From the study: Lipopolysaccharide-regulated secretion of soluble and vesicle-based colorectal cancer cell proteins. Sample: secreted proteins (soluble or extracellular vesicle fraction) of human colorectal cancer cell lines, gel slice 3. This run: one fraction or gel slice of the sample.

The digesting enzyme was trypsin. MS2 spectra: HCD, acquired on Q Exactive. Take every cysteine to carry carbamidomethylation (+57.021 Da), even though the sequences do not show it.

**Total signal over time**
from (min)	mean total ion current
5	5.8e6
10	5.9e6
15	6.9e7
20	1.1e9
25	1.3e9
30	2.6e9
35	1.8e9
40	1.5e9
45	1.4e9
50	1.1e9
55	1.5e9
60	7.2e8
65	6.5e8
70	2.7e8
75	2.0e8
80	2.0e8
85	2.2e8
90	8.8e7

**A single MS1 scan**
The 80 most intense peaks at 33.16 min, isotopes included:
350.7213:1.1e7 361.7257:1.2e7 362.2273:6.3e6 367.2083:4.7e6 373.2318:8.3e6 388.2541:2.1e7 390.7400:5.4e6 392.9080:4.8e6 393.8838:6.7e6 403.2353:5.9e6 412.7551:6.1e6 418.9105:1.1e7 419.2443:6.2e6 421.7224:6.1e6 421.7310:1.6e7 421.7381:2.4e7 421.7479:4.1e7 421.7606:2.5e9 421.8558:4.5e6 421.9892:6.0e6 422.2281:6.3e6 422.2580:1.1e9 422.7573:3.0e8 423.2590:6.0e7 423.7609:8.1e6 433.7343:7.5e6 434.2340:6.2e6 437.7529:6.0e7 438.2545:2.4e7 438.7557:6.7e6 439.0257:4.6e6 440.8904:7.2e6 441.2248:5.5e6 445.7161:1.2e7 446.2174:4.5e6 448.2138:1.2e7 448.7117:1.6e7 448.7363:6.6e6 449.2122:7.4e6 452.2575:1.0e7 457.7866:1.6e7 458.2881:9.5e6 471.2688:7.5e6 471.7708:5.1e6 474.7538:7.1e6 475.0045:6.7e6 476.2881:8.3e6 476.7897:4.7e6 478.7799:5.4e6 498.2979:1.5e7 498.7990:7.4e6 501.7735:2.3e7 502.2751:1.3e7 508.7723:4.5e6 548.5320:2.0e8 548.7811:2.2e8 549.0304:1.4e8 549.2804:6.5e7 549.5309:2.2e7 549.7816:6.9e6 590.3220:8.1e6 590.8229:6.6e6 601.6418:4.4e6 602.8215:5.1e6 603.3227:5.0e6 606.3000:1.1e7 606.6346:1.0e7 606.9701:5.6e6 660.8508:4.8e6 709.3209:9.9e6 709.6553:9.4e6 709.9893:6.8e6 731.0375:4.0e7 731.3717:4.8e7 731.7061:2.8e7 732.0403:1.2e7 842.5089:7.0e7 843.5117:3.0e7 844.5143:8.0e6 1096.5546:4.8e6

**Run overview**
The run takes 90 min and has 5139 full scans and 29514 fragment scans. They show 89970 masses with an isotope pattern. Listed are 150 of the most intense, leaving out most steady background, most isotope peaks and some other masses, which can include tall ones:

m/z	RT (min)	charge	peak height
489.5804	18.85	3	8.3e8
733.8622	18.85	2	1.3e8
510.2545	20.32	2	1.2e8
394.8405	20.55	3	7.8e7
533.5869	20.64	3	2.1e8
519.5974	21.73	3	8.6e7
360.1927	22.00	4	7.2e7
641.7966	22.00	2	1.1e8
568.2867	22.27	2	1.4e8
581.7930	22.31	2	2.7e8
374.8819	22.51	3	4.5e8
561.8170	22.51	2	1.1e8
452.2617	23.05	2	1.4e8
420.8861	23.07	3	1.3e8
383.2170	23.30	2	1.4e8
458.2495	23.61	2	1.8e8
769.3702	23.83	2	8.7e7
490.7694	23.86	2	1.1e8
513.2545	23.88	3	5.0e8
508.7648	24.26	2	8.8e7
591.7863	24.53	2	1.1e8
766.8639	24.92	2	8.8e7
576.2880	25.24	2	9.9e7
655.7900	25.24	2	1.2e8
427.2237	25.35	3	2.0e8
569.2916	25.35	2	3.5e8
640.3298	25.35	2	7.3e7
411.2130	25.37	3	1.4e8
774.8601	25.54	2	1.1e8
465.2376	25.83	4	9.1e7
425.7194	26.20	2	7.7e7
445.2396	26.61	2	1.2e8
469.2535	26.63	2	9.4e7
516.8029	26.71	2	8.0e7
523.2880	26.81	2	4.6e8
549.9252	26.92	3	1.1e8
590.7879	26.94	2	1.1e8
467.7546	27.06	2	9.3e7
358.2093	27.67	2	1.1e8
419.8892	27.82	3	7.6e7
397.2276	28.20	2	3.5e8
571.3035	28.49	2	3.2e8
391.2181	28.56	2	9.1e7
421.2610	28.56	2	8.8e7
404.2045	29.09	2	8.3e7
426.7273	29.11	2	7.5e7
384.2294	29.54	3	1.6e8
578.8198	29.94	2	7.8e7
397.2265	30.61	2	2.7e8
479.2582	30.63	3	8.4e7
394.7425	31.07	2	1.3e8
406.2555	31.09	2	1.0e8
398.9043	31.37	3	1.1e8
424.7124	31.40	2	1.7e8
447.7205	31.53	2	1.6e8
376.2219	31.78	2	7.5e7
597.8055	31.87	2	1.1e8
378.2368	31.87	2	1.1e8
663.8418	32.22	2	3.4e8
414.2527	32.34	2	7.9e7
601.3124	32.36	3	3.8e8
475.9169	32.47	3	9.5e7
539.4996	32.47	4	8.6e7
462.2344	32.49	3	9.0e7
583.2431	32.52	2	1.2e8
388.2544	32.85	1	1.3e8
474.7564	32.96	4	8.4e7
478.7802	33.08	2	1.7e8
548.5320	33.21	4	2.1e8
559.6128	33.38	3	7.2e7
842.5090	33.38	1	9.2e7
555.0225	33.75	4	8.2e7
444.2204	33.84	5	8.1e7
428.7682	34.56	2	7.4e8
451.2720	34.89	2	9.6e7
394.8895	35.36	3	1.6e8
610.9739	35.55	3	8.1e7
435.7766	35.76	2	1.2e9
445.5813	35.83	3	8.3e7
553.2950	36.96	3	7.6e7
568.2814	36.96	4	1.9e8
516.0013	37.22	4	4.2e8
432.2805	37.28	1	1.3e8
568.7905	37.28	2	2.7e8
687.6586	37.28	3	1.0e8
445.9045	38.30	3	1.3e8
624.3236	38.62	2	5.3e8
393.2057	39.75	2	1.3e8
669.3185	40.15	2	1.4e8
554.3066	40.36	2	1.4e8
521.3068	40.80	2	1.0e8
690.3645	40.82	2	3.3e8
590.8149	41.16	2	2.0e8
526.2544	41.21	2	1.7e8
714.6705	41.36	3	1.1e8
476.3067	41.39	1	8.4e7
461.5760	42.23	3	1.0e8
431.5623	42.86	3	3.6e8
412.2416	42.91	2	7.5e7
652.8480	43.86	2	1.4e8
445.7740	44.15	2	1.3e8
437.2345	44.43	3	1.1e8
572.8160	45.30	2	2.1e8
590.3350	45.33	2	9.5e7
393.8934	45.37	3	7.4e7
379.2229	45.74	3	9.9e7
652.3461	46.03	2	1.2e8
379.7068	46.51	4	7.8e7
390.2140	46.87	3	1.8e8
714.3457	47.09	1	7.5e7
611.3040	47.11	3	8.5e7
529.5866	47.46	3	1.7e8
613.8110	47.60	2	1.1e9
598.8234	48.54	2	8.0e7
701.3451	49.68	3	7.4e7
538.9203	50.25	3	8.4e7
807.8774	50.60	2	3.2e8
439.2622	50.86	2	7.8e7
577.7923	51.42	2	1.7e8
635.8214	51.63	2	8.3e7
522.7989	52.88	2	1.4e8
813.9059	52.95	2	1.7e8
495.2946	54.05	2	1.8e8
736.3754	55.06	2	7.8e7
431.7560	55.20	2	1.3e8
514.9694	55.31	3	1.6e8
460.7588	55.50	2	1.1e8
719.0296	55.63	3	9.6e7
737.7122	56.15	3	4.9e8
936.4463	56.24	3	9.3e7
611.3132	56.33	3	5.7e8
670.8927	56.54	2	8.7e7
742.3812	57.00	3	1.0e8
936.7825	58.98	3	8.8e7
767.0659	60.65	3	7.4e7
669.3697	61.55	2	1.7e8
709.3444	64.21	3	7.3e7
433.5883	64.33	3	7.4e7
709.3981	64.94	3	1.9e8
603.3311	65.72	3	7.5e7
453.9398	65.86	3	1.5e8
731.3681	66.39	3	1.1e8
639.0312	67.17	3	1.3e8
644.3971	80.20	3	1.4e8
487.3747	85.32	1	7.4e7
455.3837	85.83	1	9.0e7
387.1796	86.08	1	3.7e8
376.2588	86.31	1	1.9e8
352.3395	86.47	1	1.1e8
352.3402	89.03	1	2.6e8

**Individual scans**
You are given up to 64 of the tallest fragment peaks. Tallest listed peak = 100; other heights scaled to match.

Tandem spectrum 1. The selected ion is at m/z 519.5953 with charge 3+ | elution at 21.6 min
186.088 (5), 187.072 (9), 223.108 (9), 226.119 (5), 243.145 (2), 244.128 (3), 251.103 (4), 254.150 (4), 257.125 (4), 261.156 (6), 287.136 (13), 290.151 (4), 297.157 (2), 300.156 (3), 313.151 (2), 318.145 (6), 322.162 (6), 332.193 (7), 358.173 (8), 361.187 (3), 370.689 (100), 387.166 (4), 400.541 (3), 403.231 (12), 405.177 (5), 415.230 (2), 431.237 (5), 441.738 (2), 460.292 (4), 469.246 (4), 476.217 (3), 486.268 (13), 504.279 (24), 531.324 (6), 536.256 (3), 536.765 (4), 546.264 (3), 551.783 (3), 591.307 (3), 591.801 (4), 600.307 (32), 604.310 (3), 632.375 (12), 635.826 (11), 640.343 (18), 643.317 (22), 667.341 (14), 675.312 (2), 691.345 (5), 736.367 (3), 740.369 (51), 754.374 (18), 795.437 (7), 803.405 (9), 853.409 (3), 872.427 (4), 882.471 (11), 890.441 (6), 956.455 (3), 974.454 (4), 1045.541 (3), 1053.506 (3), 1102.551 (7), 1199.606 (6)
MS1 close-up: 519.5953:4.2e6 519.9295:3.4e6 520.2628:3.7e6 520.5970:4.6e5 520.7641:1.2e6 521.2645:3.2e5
Leading candidate: KTGQAPGYSYTAANK (99%)
Peak assignments:
* 504.279 = y5
* 754.374 = y7
* 640.343 = b7
* 667.341 = y6
* 486.268 = b5
* 287.136 = internal TGQ
* 403.231 = y4
* 803.405 = b8
* 358.173 = internal TGQA
* 332.193 = y3
* 261.156 = y2
* 890.441 = b9
* 318.145 = internal PGY
* 405.177 = internal PGYS
* 226.119 = internal APG
* 872.427 = b9-H2O
* 974.454 = y9
* 469.246 = b5-NH3
* 257.125 = internal GQA
* 244.128 = y2-NH3
* 536.256 = y10^2
* 736.367 = y7-H2O
* 1053.506 = b10
* 956.455 = y9-H2O
* 297.157 = internal QAP
* 243.145 = y2-H2O
* 415.230 = b4

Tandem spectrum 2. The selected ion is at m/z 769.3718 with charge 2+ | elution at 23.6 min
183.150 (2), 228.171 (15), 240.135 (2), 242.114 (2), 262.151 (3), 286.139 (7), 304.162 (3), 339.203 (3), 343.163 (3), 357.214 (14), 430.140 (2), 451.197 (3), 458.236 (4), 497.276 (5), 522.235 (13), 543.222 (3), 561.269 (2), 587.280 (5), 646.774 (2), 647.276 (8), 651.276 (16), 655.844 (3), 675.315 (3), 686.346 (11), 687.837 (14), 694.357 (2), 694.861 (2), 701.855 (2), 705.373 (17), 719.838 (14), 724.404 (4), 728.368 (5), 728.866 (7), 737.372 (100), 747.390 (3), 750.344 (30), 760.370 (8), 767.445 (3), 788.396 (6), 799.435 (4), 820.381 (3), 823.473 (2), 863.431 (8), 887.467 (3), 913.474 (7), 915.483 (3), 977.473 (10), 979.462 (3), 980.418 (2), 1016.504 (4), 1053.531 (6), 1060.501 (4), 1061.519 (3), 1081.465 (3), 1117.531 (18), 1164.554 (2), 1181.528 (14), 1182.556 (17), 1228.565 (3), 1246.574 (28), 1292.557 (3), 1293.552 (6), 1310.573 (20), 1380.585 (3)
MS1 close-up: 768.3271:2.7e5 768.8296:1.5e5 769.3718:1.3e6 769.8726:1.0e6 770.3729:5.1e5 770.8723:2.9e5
Leading candidate: VKEGM(ox)NIVEAM(ox)ER (99%)
Peak assignments:
* 737.372 = parent-CH4SO^2
* 750.344 = y6
* 1246.574 = y11-CH4SO
* 1310.573 = y11
* 1117.531 = y10-CH4SO
* 651.276 = y5
* 228.171 = b2
* 719.838 = y12^2
* 687.837 = y12-CH4SO^2
* 1181.528 = y10
* 357.214 = b3
* 522.235 = y4
* 686.346 = y6-CH4SO
* 977.473 = y8
* 760.370 = parent-H2O^2
* 647.276 = y11-NH3^2
* 863.431 = y7
* 913.474 = y8-CH4SO
* 788.396 = b7
* 1293.552 = y11-NH3
* 587.280 = y5-CH4SO
* 497.276 = b5-CH4SO
* 458.236 = y4-CH4SO
* 1016.504 = b9
* 724.404 = b7-CH4SO
* 799.435 = y7-CH4SO
* 1292.557 = y11-H2O
* 339.203 = b3-H2O
* 887.467 = b8
* 451.197 = y3
* 675.315 = b6
* 304.162 = y2
* 823.473 = b8-CH4SO
* 561.269 = b5

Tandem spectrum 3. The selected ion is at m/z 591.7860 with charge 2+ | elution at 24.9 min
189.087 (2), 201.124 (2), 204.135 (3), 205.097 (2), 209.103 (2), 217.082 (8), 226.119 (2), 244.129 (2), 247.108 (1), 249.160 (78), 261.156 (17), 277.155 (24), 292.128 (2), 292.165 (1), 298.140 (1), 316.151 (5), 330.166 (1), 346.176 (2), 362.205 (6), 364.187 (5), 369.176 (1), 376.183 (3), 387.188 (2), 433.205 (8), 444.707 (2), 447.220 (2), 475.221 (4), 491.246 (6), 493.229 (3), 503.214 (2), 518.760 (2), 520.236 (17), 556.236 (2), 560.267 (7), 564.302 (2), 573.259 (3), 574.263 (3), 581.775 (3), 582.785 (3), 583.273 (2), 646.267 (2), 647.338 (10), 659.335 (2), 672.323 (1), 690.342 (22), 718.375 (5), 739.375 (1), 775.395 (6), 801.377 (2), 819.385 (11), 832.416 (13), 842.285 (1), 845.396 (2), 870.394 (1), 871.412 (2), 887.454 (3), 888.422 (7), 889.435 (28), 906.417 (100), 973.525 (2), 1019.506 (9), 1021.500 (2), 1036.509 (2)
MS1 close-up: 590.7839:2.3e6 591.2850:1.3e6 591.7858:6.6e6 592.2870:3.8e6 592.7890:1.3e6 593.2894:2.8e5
Leading candidate: YLSEVASGDNK (99%)
Peak assignments:
* 906.417 = y9
* 249.160 = a2
* 277.155 = b2
* 690.342 = y7
* 520.236 = y5
* 261.156 = y2
* 819.385 = y8
* 1019.506 = y10
* 433.205 = y4
* 217.082 = internal SE
* 316.151 = internal SEV
* 364.187 = b3
* 475.221 = b4-H2O
* 493.229 = b4
* 376.183 = y3
* 582.785 = parent-H2O^2
* 573.259 = y6-H2O
* 346.176 = b3-H2O
* 583.273 = parent-NH3^2
* 801.377 = y8-H2O
* 201.124 = internal LS
* 387.188 = internal SEVA
* 503.214 = y5-NH3
* 244.129 = y2-NH3
* 189.087 = internal SE-CO
* 444.707 = y9-H2O^2
* 298.140 = internal SEV-H2O
* 330.166 = internal LSE

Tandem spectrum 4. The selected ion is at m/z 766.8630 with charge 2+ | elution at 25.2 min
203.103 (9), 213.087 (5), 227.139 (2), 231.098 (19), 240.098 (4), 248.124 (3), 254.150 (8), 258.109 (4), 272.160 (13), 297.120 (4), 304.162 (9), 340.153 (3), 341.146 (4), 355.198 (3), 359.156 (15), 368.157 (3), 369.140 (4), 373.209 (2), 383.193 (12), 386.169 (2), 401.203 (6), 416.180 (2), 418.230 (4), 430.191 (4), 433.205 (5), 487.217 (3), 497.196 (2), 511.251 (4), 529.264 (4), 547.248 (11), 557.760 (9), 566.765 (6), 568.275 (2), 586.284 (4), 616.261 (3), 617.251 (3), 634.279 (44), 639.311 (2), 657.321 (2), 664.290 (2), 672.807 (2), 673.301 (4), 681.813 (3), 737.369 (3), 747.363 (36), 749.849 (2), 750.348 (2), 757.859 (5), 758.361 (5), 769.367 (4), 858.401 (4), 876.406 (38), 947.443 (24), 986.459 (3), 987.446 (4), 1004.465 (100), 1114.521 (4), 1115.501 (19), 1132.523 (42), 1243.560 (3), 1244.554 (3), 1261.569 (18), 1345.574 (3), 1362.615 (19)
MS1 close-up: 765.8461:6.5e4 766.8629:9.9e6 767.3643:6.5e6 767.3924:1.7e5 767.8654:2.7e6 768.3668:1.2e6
Leading candidate: AVTEQGAELSNEER (99%)
Peak assignments:
* 1004.465 = y9
* 634.279 = y5
* 1132.523 = y10
* 876.406 = y7
* 747.363 = y6
* 947.443 = y8
* 1362.615 = y12
* 1115.501 = y10-NH3
* 231.098 = internal TE
* 1261.569 = y11
* 359.156 = internal TEQ
* 272.160 = b3
* 383.193 = b4-H2O
* 547.248 = y4
* 203.103 = internal TE-CO
* 557.760 = y10-H2O^2
* 304.162 = y2
* 254.150 = b3-H2O
* 566.765 = y10^2
* 401.203 = b4
* 758.361 = parent-H2O^2 13C
* 213.087 = internal TE-H2O
* 757.859 = parent-H2O^2
* 433.205 = y3
* 341.146 = internal TEQ-H2O
* 258.109 = internal EQ
* 511.251 = b5-H2O
* 1114.521 = y10-H2O
* 987.446 = y9-NH3
* 529.264 = b5
* 240.098 = internal EQ-H2O
* 858.401 = y7-H2O
* 586.284 = b6
* 430.191 = y7-NH3^2
* 673.301 = y12-NH3^2
* 1244.554 = y11-H2O 13C
* 681.813 = y12^2
* 1243.560 = y11-H2O
* 617.251 = y5-NH3
* 386.169 = internal EQGA
* 416.180 = y3-NH3
* 672.807 = y12-H2O^2
* 639.311 = b7-H2O
* 568.275 = b6-H2O
* 657.321 = b7
* 373.209 = a4

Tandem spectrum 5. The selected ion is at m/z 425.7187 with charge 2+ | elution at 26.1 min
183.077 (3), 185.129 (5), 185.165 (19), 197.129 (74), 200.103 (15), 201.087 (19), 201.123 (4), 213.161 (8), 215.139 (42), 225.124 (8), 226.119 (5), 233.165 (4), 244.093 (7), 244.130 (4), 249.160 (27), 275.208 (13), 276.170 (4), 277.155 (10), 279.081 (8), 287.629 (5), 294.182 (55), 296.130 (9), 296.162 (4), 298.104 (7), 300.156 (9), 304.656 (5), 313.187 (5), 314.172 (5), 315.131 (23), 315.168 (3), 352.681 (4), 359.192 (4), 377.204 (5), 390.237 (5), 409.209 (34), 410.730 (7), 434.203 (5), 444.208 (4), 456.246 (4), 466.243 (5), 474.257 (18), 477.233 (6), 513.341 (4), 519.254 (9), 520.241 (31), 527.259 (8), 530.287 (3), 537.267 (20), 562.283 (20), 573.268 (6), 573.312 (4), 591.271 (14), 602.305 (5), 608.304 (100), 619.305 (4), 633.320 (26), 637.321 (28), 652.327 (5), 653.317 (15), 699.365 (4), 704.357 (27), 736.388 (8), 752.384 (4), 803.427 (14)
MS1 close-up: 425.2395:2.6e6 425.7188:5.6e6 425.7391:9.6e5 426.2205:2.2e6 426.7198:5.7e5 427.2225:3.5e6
Leading candidate: EIAQDFK (95%)
Peak assignments:
* 608.304 = y5
* 294.182 = y2
* 215.139 = a2
* 409.209 = y3
* 520.241 = y4-NH3
* 704.357 = y6-NH3
* 315.131 = internal AQD
* 537.267 = y4
* 200.103 = internal AQ
* 277.155 = y2-NH3
* 519.254 = y4-H2O
* 225.124 = b2-H2O
* 244.093 = internal QD
* 313.187 = internal IAQ
* 185.129 = internal IA
* 304.656 = y5^2
* 314.172 = b3
* 296.162 = b3-H2O
* 276.170 = y2-H2O
* 352.681 = y6-NH3^2

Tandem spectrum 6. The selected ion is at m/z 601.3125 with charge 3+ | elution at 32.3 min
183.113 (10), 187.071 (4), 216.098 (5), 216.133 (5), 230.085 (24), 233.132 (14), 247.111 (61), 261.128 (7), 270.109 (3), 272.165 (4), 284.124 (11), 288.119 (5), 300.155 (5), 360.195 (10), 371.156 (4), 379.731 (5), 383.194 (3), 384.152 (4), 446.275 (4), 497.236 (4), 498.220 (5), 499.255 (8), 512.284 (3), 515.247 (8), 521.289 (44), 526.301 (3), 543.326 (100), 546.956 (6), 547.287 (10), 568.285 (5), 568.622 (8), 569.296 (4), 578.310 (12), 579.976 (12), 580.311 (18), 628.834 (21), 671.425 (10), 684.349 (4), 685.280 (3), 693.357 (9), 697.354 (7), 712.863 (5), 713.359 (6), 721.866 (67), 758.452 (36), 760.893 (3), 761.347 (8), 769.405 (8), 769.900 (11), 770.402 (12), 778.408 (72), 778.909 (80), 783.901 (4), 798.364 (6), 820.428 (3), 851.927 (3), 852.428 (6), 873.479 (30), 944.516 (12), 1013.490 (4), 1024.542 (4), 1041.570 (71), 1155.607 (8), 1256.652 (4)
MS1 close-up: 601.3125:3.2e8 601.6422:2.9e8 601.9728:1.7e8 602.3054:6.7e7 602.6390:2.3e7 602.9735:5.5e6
Leading candidate: VM(ox)LGETNPADSKPGTIR (90%)
Peak assignments:
* 543.326 = y5
* 778.909 = y15^2 13C
* 778.408 = y15^2
* 1041.570 = y10
* 721.866 = y14^2
* 247.111 = b2
* 521.289 = y10^2
* 758.452 = y7
* 873.479 = y8
* 628.834 = y12^2
* 580.311 = parent-CH4SO^3 13C
* 233.132 = internal M(ox)L-CO
* 578.310 = y11^2
* 579.976 = parent-CH4SO^3
* 944.516 = y9
* 770.402 = y15-NH3^2 13C
* 284.124 = internal PAD
* 769.900 = y15-NH3^2
* 183.113 = b2-CH4SO
* 671.425 = y6
* 360.195 = b3
* 693.357 = y13^2
* 761.347 = b7
* 499.255 = internal PADSK
* 1155.607 = y11
* 568.622 = y16^3 13C
* 769.405 = y15-H2O^2
* 697.354 = b7-CH4SO
* 261.128 = internal M(ox)L
* 713.359 = y14-NH3^2
* 852.428 = y16^2 13C
* 712.863 = y14-H2O^2
* 216.133 = internal SK
* 379.731 = y7^2
* 216.098 = internal TN
* 300.155 = internal LGE
* 288.119 = internal GET
* 568.285 = y16^3
* 446.275 = y4
* 1256.652 = y12
* 684.349 = y13-H2O^2
* 187.071 = internal GE
* 272.165 = y5^2
* 371.156 = internal PADS
* 1024.542 = y10-NH3
* 851.927 = y16^2
* 512.284 = y10-H2O^2
* 270.109 = internal GET-H2O
* 526.301 = y5-NH3

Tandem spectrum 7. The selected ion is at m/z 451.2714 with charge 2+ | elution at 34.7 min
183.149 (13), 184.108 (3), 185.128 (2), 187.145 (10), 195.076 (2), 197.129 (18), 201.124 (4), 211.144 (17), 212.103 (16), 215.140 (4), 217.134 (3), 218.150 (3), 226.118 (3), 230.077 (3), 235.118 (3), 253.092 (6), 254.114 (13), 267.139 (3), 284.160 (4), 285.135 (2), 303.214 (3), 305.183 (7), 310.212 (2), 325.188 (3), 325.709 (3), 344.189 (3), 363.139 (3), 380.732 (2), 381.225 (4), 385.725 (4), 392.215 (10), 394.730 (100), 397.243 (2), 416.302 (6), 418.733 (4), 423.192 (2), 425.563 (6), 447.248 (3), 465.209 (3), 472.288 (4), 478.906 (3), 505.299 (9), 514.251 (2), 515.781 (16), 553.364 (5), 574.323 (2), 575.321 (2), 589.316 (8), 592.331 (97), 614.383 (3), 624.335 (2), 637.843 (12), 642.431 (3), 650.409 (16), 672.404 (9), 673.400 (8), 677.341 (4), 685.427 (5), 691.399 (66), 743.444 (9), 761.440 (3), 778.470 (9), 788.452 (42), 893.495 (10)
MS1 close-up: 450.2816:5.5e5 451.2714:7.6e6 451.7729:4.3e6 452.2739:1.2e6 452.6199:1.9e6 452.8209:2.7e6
Leading candidate: LPVSLSSAK (99%)
Peak assignments:
* 394.730 = y8^2
* 592.331 = y6
* 691.399 = y7
* 788.452 = y8
* 197.129 = internal PV
* 211.144 = b2
* 183.149 = a2
* 392.215 = y4
* 505.299 = y5
* 305.183 = y3
* 385.725 = y8-H2O^2
* 201.124 = y2-NH3
* 284.160 = internal PVS
* 218.150 = y2
* 397.243 = b4
* 574.323 = y6-H2O
* 310.212 = b3

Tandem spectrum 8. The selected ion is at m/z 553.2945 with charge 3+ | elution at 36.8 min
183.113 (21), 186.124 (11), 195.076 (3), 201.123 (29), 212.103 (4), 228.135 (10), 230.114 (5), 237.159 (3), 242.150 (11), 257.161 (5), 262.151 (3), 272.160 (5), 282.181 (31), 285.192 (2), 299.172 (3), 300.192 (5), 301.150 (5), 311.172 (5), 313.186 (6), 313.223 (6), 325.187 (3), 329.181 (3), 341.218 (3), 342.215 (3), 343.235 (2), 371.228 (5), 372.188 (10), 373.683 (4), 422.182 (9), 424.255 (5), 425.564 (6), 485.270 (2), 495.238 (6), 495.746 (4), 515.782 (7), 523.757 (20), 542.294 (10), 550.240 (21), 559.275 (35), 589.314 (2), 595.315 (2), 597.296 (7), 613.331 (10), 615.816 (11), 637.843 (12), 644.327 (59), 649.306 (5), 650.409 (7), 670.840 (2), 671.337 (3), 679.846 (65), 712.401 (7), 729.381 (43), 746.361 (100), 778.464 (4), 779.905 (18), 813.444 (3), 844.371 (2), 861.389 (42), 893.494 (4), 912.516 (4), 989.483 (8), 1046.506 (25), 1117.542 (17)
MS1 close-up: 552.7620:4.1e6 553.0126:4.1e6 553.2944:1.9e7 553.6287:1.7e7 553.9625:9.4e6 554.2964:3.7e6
Leading candidate: VTVAGLAGKDPVQCSR (99%)
Peak assignments:
* 746.361 = y6
* 679.846 = y13^2
* 644.327 = y12^2
* 729.381 = y14^2
* 861.389 = y7
* 559.275 = y10^2
* 282.181 = b3-H2O
* 201.123 = b2
* 1046.506 = y9
* 550.240 = y4
* 183.113 = b2-H2O
* 523.757 = y9^2
* 779.905 = y15^2
* 1117.542 = y10
* 615.816 = y11^2
* 242.150 = internal AGL
* 186.124 = internal GK
* 372.188 = internal AGKD
* 228.135 = internal VQ
* 422.182 = y3
* 989.483 = y8
* 313.186 = internal AGLA
* 300.192 = b3
* 257.161 = internal AGK
* 272.160 = internal TVA
* 301.150 = internal GKD
* 371.228 = b4
* 649.306 = y5
* 912.516 = b10
* 373.683 = y6^2
* 262.151 = y2
* 325.187 = internal PVQ
* 341.218 = internal VAGL
* 329.181 = internal TVAG
* 671.337 = y13-NH3^2
* 299.172 = internal GLAG
* 343.235 = a4
* 670.840 = y13-H2O^2

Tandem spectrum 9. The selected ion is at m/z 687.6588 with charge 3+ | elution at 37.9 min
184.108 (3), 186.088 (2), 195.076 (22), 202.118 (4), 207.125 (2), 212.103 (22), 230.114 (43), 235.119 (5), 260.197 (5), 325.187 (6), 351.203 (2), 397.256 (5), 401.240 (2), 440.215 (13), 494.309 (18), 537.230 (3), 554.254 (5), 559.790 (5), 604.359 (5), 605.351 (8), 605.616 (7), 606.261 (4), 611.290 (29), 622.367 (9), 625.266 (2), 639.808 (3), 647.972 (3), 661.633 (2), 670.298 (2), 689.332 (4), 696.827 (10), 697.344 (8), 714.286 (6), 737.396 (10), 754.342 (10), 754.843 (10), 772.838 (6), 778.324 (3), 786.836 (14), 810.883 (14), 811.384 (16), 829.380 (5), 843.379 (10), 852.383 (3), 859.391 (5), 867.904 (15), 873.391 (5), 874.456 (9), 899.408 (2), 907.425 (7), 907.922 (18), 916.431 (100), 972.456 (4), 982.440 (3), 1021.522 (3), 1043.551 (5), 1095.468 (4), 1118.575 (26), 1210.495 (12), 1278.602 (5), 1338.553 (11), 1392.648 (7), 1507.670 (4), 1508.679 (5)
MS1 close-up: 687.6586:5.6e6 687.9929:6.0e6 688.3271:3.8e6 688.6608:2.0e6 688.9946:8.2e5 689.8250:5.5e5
Leading candidate: TQPNLDNCPFHDQPHLK (99%)
Peak assignments:
* 916.431 = y15^2
* 230.114 = b2
* 611.290 = y15^3
* 1118.575 = y9
* 212.103 = b2-H2O
* 907.922 = y15-NH3^2
* 494.309 = y4
* 811.384 = y13^2 13C
* 867.904 = y14^2
* 810.883 = y13^2
* 440.215 = internal PNLD
* 754.843 = y12^2 13C
* 696.827 = y11^2
* 754.342 = y12^2
* 737.396 = y6
* 874.456 = y7
* 622.367 = y5
* 1392.648 = y11
* 907.425 = y15-H2O^2
* 325.187 = internal PNL
* 714.286 = internal PNLDNC
* 559.790 = y9^2
* 1278.602 = y10
* 260.197 = y2
* 859.391 = y14-NH3^2
* 397.256 = y3
* 235.119 = internal PH
* 554.254 = internal PNLDN
* 1508.679 = y12 13C
* 1507.670 = y12
* 202.118 = a2
* 1021.522 = y8
* 639.808 = y10^2
* 207.125 = internal PH-CO

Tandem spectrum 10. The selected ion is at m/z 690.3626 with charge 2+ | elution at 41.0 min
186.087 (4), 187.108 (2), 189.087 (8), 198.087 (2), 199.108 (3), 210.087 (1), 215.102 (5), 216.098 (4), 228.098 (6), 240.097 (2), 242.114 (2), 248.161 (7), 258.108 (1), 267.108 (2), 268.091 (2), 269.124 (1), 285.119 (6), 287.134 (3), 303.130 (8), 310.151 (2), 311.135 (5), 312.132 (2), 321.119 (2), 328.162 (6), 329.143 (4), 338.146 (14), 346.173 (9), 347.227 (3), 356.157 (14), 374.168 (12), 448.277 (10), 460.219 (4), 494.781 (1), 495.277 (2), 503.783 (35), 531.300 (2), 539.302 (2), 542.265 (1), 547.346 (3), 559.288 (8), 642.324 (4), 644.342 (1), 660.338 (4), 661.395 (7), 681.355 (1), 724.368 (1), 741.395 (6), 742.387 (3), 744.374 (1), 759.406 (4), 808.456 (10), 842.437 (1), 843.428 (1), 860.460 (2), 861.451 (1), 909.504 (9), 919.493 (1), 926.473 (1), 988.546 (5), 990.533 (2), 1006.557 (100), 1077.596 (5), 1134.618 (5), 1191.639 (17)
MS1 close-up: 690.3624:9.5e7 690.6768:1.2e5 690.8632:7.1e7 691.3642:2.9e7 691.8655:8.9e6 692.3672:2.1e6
Leading candidate: STGGAPTFNVTVTK (99%)
Peak assignments:
* 1006.557 = y9
* 503.783 = y9^2
* 1191.639 = y12
* 356.157 = b5-H2O
* 374.168 = b5
* 808.456 = y7
* 448.277 = y4
* 346.173 = a5
* 909.504 = y8
* 303.130 = b4
* 189.087 = b2
* 559.288 = internal PTFNV
* 661.395 = y6
* 248.161 = y2
* 228.098 = b3-H2O
* 285.119 = b4-H2O
* 988.546 = y9-H2O
* 1077.596 = y10
* 1134.618 = y11
* 216.098 = internal TGG
* 460.219 = internal PTFN
* 660.338 = internal PTFNVT
* 186.087 = internal GGA
* 347.227 = y3
* 287.134 = internal TGGA
* 199.108 = internal PT
* 547.346 = y5
* 198.087 = internal TGG-H2O
* 539.302 = y10^2
* 494.781 = y9-H2O^2
* 681.355 = parent-H2O^2

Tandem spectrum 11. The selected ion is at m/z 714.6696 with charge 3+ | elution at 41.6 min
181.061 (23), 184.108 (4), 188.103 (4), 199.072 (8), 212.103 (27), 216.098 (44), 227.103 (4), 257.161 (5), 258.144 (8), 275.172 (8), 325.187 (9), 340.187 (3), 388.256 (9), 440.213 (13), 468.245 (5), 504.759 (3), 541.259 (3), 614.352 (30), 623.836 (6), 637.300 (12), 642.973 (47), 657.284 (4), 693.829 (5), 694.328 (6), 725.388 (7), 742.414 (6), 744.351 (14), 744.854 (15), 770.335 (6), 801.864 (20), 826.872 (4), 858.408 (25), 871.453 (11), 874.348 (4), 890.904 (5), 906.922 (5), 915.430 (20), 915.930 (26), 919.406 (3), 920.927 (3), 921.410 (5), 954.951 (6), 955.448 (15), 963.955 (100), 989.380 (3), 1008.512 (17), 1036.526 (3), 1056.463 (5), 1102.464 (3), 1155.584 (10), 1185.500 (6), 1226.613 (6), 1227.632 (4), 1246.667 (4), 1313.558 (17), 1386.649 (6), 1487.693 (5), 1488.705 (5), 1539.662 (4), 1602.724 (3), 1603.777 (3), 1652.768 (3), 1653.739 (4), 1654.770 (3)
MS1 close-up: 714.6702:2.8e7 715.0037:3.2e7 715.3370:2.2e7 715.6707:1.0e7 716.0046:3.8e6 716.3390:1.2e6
Leading candidate: SQPNLDTCAFHEQPELQK (99%)
Peak assignments:
* 963.955 = y16^2
* 642.973 = y16^3
* 216.098 = b2
* 614.352 = y5
* 212.103 = internal PN
* 915.930 = y15^2 13C
* 858.408 = y14^2
* 915.430 = y15^2
* 801.864 = y13^2
* 1008.512 = y8
* 955.448 = y16-NH3^2
* 744.854 = y12^2 13C
* 744.351 = y12^2
* 440.213 = internal PNLD
* 637.300 = b6-H2O
* 871.453 = y7
* 1155.584 = y9
* 325.187 = internal PNL
* 388.256 = y3
* 199.072 = b2-NH3
* 258.144 = y2-NH3
* 275.172 = y2
* 725.388 = y6-NH3
* 742.414 = y6
* 954.951 = y16-H2O^2
* 1226.613 = y10
* 1386.649 = y11
* 694.328 = y11^2 13C
* 1488.705 = y12 13C
* 468.245 = internal QPEL
* 693.829 = y11^2
* 906.922 = y15-NH3^2
* 1487.693 = y12
* 257.161 = y2-H2O
* 184.108 = internal PN-CO
* 227.103 = internal PE
* 188.103 = a2
* 541.259 = internal PNLDT
* 504.759 = y8^2
* 1602.724 = y13
* 340.187 = internal PEL

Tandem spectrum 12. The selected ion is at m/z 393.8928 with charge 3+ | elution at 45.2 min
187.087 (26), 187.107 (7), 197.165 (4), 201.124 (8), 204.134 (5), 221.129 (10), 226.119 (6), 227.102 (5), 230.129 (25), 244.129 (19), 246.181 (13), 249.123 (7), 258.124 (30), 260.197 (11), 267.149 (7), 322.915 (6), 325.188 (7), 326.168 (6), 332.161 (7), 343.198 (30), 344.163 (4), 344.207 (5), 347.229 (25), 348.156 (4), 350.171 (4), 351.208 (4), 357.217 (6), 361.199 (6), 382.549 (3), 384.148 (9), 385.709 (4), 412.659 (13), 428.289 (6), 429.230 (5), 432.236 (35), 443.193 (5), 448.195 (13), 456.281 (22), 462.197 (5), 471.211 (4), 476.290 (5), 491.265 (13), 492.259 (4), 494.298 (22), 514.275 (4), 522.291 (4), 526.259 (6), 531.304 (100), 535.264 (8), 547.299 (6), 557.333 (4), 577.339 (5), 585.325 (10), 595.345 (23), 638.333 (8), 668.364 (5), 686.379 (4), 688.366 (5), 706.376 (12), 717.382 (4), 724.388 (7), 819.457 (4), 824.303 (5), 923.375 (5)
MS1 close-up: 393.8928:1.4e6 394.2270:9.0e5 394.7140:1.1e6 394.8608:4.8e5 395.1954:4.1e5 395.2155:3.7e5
Leading candidate: KDVLETFTVK (99%)
Peak assignments:
* 343.198 = b3
* 347.229 = y3
* 595.345 = y5
* 456.281 = b4
* 494.298 = y4
* 244.129 = b2
* 246.181 = y2
* 706.376 = y6-H2O
* 585.325 = b5
* 325.188 = b3-H2O
* 332.161 = internal TFT-H2O
* 724.388 = y6
* 226.119 = b2-H2O
* 428.289 = a4
* 326.168 = b3-NH3
* 476.290 = y4-H2O
* 668.364 = b6-H2O
* 227.102 = b2-NH3
* 577.339 = y5-H2O
* 350.171 = internal TFT
* 686.379 = b6
* 557.333 = a5
* 819.457 = y7-H2O

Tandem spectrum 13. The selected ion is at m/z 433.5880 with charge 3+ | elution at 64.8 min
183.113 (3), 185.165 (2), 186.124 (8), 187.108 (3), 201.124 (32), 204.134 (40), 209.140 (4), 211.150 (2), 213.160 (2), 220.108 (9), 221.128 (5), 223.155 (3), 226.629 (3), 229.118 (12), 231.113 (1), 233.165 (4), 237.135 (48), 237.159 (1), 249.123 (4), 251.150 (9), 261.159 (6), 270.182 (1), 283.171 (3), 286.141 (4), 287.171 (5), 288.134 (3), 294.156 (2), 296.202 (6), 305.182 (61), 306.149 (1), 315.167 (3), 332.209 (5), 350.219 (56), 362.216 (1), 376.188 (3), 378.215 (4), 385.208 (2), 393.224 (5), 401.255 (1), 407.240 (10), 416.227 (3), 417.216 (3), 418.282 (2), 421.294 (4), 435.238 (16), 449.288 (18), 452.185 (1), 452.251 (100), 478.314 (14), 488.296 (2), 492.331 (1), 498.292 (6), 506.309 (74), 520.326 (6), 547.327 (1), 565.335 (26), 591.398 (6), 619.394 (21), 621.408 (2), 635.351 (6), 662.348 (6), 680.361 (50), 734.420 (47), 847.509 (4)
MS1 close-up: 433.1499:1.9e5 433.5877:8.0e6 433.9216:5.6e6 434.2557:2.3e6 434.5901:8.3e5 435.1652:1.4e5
Leading candidate: VHLVGIDIFTGK (99%)
Peak assignments:
* 452.251 = y4
* 506.309 = b5
* 305.182 = y3
* 350.219 = b3
* 680.361 = y6
* 237.135 = b2
* 734.420 = b7
* 204.134 = y2
* 201.124 = internal ID-CO
* 565.335 = y5
* 619.394 = b6
* 449.288 = b4
* 478.314 = a5
* 229.118 = internal ID
* 407.240 = internal HLVG
* 251.150 = internal HL
* 186.124 = y2-H2O
* 261.159 = internal IF
* 662.348 = y6-H2O
* 591.398 = a6
* 221.128 = internal FT-CO
* 287.171 = y3-H2O
* 332.209 = b3-H2O
* 421.294 = a4
* 233.165 = internal IF-CO
* 249.123 = internal FT
* 286.141 = internal GID
* 209.140 = a2
* 847.509 = b8
* 376.188 = internal DIF
* 283.171 = y5^2
* 223.155 = internal HL-CO
* 226.629 = y4^2
* 187.108 = y2-NH3
* 185.165 = internal LV-CO
* 213.160 = internal LV
* 385.208 = internal VGID
* 488.296 = b5-H2O
* 547.327 = y5-H2O
* 231.113 = internal FT-H2O
* 270.182 = internal LVG

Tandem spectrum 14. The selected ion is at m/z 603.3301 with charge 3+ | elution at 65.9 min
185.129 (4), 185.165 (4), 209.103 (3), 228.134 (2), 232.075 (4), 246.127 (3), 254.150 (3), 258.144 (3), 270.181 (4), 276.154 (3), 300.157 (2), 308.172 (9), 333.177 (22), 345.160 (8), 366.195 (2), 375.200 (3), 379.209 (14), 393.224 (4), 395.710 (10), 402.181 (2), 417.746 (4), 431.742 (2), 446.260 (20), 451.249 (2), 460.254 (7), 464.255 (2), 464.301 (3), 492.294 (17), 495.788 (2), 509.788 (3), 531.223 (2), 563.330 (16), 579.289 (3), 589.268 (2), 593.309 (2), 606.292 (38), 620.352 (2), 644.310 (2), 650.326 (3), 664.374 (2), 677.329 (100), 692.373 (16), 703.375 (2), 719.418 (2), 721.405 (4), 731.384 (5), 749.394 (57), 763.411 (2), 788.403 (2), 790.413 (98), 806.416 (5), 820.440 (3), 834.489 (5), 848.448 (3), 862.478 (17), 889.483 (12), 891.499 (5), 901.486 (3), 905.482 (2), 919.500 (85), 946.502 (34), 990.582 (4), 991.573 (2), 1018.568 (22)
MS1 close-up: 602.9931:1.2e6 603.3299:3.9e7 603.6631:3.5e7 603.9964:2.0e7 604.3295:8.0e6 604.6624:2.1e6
Leading candidate: VAHALAEGLGVIACIGEK (99%)
Peak assignments:
* 677.329 = y6
* 790.413 = y7
* 919.500 = b10
* 749.394 = b8
* 606.292 = y5
* 946.502 = y9
* 1018.568 = b11
* 333.177 = y3
* 446.260 = y4
* 862.478 = b9
* 492.294 = b5
* 563.330 = b6
* 692.373 = b7
* 379.209 = b4
* 889.483 = y8
* 395.710 = y7^2
* 308.172 = b3
* 345.160 = internal IAC
* 460.254 = b10^2
* 834.489 = a9
* 891.499 = a10
* 731.384 = b8-H2O
* 185.129 = internal AL
* 232.075 = internal AC
* 270.181 = internal LGV
* 393.224 = internal AHAL
* 276.154 = y2
* 258.144 = y2-H2O
* 509.788 = b11^2
* 375.200 = b8^2
* 209.103 = internal AH
* 464.301 = a5
* 901.486 = b10-H2O
* 589.268 = y5-NH3
* 431.742 = b9^2
* 451.249 = b10-H2O^2
* 664.374 = a7
* 402.181 = internal ACIG
* 228.134 = internal GLG
* 300.157 = internal EGL
* 366.195 = b8-H2O^2

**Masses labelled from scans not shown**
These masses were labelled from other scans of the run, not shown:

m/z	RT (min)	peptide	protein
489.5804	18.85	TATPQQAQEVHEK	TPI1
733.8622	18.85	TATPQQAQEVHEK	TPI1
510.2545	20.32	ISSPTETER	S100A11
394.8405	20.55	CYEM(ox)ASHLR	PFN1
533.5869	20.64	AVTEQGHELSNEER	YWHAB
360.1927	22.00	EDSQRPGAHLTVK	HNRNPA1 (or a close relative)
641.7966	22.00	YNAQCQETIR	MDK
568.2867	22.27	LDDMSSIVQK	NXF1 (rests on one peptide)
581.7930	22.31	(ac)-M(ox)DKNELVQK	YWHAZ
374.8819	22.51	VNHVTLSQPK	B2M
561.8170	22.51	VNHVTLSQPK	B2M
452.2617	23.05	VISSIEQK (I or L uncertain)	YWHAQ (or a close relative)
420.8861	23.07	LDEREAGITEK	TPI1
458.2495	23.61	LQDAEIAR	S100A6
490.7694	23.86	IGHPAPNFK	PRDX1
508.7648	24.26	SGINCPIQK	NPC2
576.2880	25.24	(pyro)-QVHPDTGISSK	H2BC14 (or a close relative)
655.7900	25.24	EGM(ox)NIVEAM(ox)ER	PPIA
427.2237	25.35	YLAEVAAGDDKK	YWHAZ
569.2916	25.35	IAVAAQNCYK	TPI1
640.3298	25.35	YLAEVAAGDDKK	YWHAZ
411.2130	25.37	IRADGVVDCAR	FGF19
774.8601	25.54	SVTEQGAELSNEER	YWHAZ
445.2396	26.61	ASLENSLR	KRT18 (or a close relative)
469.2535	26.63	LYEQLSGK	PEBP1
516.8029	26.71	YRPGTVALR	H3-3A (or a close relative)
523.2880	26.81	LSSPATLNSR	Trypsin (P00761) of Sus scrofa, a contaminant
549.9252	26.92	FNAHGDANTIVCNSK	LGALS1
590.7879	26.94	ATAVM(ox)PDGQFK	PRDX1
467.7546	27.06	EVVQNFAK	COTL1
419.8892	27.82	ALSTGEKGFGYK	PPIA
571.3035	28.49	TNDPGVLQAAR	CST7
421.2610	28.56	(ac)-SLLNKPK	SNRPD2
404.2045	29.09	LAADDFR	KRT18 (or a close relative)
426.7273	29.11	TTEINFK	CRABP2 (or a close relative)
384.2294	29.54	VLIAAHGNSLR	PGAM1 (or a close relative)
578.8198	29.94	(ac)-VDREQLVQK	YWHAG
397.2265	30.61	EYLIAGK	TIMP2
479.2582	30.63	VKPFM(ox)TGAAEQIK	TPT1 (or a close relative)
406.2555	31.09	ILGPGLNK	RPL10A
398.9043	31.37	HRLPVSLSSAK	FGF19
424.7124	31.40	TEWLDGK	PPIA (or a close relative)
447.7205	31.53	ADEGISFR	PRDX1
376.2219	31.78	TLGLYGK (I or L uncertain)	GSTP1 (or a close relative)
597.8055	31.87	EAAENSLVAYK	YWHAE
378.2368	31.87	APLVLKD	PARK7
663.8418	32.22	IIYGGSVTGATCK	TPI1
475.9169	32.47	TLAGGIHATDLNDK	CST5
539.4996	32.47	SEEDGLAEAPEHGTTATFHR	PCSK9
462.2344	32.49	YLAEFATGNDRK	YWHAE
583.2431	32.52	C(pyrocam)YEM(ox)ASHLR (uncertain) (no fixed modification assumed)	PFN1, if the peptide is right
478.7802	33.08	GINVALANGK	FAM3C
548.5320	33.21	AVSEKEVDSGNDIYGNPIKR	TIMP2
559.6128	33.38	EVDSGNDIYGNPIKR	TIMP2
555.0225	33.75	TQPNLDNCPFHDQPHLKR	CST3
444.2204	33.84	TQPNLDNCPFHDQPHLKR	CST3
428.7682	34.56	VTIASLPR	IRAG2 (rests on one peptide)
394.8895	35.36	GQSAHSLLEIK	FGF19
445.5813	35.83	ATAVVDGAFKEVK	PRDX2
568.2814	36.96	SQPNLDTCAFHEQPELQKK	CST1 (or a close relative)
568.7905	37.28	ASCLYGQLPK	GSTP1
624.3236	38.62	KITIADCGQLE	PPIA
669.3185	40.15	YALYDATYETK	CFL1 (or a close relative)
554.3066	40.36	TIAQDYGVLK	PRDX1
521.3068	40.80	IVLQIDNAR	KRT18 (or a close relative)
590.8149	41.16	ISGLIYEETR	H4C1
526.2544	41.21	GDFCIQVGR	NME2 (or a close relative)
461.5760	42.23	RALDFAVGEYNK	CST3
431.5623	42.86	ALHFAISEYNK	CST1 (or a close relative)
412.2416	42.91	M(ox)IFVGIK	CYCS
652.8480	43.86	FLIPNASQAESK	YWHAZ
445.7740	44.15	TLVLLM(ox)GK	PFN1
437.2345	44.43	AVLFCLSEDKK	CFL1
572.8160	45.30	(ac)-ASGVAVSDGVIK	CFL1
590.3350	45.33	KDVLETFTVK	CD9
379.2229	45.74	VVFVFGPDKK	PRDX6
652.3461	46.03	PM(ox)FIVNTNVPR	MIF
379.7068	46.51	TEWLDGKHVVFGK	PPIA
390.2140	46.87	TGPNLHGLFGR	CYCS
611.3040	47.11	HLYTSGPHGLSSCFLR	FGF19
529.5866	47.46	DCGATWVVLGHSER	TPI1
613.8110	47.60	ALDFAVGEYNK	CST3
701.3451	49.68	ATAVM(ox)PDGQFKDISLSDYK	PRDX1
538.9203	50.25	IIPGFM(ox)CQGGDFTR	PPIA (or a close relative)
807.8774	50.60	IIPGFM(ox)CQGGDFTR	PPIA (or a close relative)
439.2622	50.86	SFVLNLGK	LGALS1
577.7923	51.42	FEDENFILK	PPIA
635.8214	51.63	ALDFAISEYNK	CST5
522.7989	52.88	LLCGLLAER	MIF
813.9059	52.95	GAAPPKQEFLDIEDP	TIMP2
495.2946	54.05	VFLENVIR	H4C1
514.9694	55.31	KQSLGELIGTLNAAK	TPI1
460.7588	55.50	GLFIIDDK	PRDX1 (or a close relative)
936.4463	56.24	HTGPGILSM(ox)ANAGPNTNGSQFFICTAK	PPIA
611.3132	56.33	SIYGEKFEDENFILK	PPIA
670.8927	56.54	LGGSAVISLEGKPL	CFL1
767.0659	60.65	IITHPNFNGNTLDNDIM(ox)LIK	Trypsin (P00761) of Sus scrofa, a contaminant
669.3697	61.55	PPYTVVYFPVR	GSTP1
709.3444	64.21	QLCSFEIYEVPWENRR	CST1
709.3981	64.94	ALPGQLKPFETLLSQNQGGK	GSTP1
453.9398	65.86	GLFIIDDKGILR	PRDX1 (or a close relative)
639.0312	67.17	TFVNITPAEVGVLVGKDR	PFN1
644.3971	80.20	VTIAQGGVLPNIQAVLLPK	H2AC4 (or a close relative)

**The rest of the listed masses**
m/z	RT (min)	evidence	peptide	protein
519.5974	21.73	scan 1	KTGQAPGYSYTAANK	CYCS
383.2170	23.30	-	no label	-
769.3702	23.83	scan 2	VKEGM(ox)NIVEAM(ox)ER	PPIA
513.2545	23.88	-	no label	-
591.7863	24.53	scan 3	YLSEVASGDNK	YWHAB
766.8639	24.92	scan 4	AVTEQGAELSNEER	YWHAQ
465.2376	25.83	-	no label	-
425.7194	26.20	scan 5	EIAQDFK	H3-3A (or a close relative)
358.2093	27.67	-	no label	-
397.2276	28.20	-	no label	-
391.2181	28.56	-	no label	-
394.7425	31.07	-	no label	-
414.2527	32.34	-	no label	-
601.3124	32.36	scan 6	VM(ox)LGETNPADSKPGTIR	NME2 (or a close relative)
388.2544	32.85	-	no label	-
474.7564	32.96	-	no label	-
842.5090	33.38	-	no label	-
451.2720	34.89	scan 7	LPVSLSSAK	FGF19
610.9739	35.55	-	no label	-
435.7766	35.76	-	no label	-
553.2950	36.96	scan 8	VTVAGLAGKDPVQCSR	PARK7
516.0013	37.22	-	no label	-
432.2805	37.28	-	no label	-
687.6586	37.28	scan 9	TQPNLDNCPFHDQPHLK	CST3
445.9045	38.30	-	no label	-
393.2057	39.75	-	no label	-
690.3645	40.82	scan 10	STGGAPTFNVTVTK	PFN1
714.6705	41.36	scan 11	SQPNLDTCAFHEQPELQK	CST1 (or a close relative)
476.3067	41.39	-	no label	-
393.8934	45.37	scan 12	KDVLETFTVK	CD9
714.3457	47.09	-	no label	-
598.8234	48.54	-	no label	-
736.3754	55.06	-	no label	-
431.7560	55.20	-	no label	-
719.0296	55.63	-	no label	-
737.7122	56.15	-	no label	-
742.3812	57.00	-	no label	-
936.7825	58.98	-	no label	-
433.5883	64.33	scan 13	VHLVGIDIFTGK	EIF5A (or a close relative)
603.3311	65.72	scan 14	VAHALAEGLGVIACIGEK	TPI1
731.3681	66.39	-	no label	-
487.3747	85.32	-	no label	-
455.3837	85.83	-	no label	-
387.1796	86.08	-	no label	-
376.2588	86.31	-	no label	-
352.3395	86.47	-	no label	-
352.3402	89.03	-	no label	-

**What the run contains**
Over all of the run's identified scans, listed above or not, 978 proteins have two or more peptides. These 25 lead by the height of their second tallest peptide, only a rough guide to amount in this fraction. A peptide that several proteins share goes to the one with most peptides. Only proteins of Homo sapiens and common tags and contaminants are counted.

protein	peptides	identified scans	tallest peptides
Cystatin-C (CST3, P01034)	20	182	1.1e9 1.1e9 1.0e8
Peptidyl-prolyl cis-trans isomerase A (PPIA, P62937)	34	350	7.8e8 5.7e8 5.3e8
Trypsin (P00761, Sus scrofa), a common contaminant	10	133	2.5e9 4.6e8 1.0e8
Triosephosphate isomerase (TPI1, P60174)	36	322	8.3e8 3.5e8 3.5e8
Nucleoside diphosphate kinase B (NME2, P22392)	27	130	3.8e8 2.8e8 1.7e8
14-3-3 protein zeta/delta (YWHAZ, P63104)	26	114	4.7e8 2.7e8 2.0e8
Profilin-1 (PFN1, P07737)	24	166	3.3e8 2.2e8 1.3e8
Metalloproteinase inhibitor 2 (TIMP2, P16035)	26	86	2.7e8 2.1e8 1.7e8
Histone H4 (H4C1, P62805)	19	85	3.0e8 2.0e8 1.8e8
Cystatin-SN (CST1, P01037)	13	105	3.6e8 1.9e8 1.1e8
Glutathione S-transferase P (GSTP1, P09211)	18	92	2.7e8 1.9e8 1.7e8
Cystatin-F (CST7, O76096)	12	29	3.2e8 1.8e8 6.1e7
Peroxiredoxin-1 (PRDX1, Q06830)	28	147	3.3e8 1.6e8 1.5e8
Cofilin-1 (CFL1, P23528)	20	133	2.1e8 1.4e8 1.1e8
Fibroblast growth factor 19 (FGF19, O95750)	15	82	1.6e8 1.4e8 1.1e8
Histone H2A type 1-B/E (H2AC4, P04908) (or a close relative)	7	52	5.0e8 1.4e8 9.5e7
Macrophage migration inhibitory factor (MIF, P14174)	6	34	1.4e8 1.2e8 1.4e6
Parkinson disease protein 7 (PARK7, Q99497)	21	67	1.1e8 1.1e8 7.6e7
14-3-3 protein beta/alpha (YWHAB, P31946)	16	58	2.1e8 1.1e8 7.2e7
Keratin, type I cytoskeletal 18 (KRT18, P05783)	39	82	1.2e8 1.0e8 8.3e7
Histone H2B type 1-M (H2BC14, Q99879) (or a close relative)	10	49	4.2e8 9.9e7 6.4e7
Phosphatidylethanolamine-binding protein 1 (PEBP1, P30086)	16	41	1.7e8 9.4e7 1.7e7
14-3-3 protein epsilon (YWHAE, P62258)	24	82	1.1e8 9.0e7 5.5e7
14-3-3 protein theta (YWHAQ, P27348)	26	76	1.4e8 8.8e7 6.9e7
Cytochrome c (CYCS, P99999)	20	74	1.8e8 8.6e7 7.5e7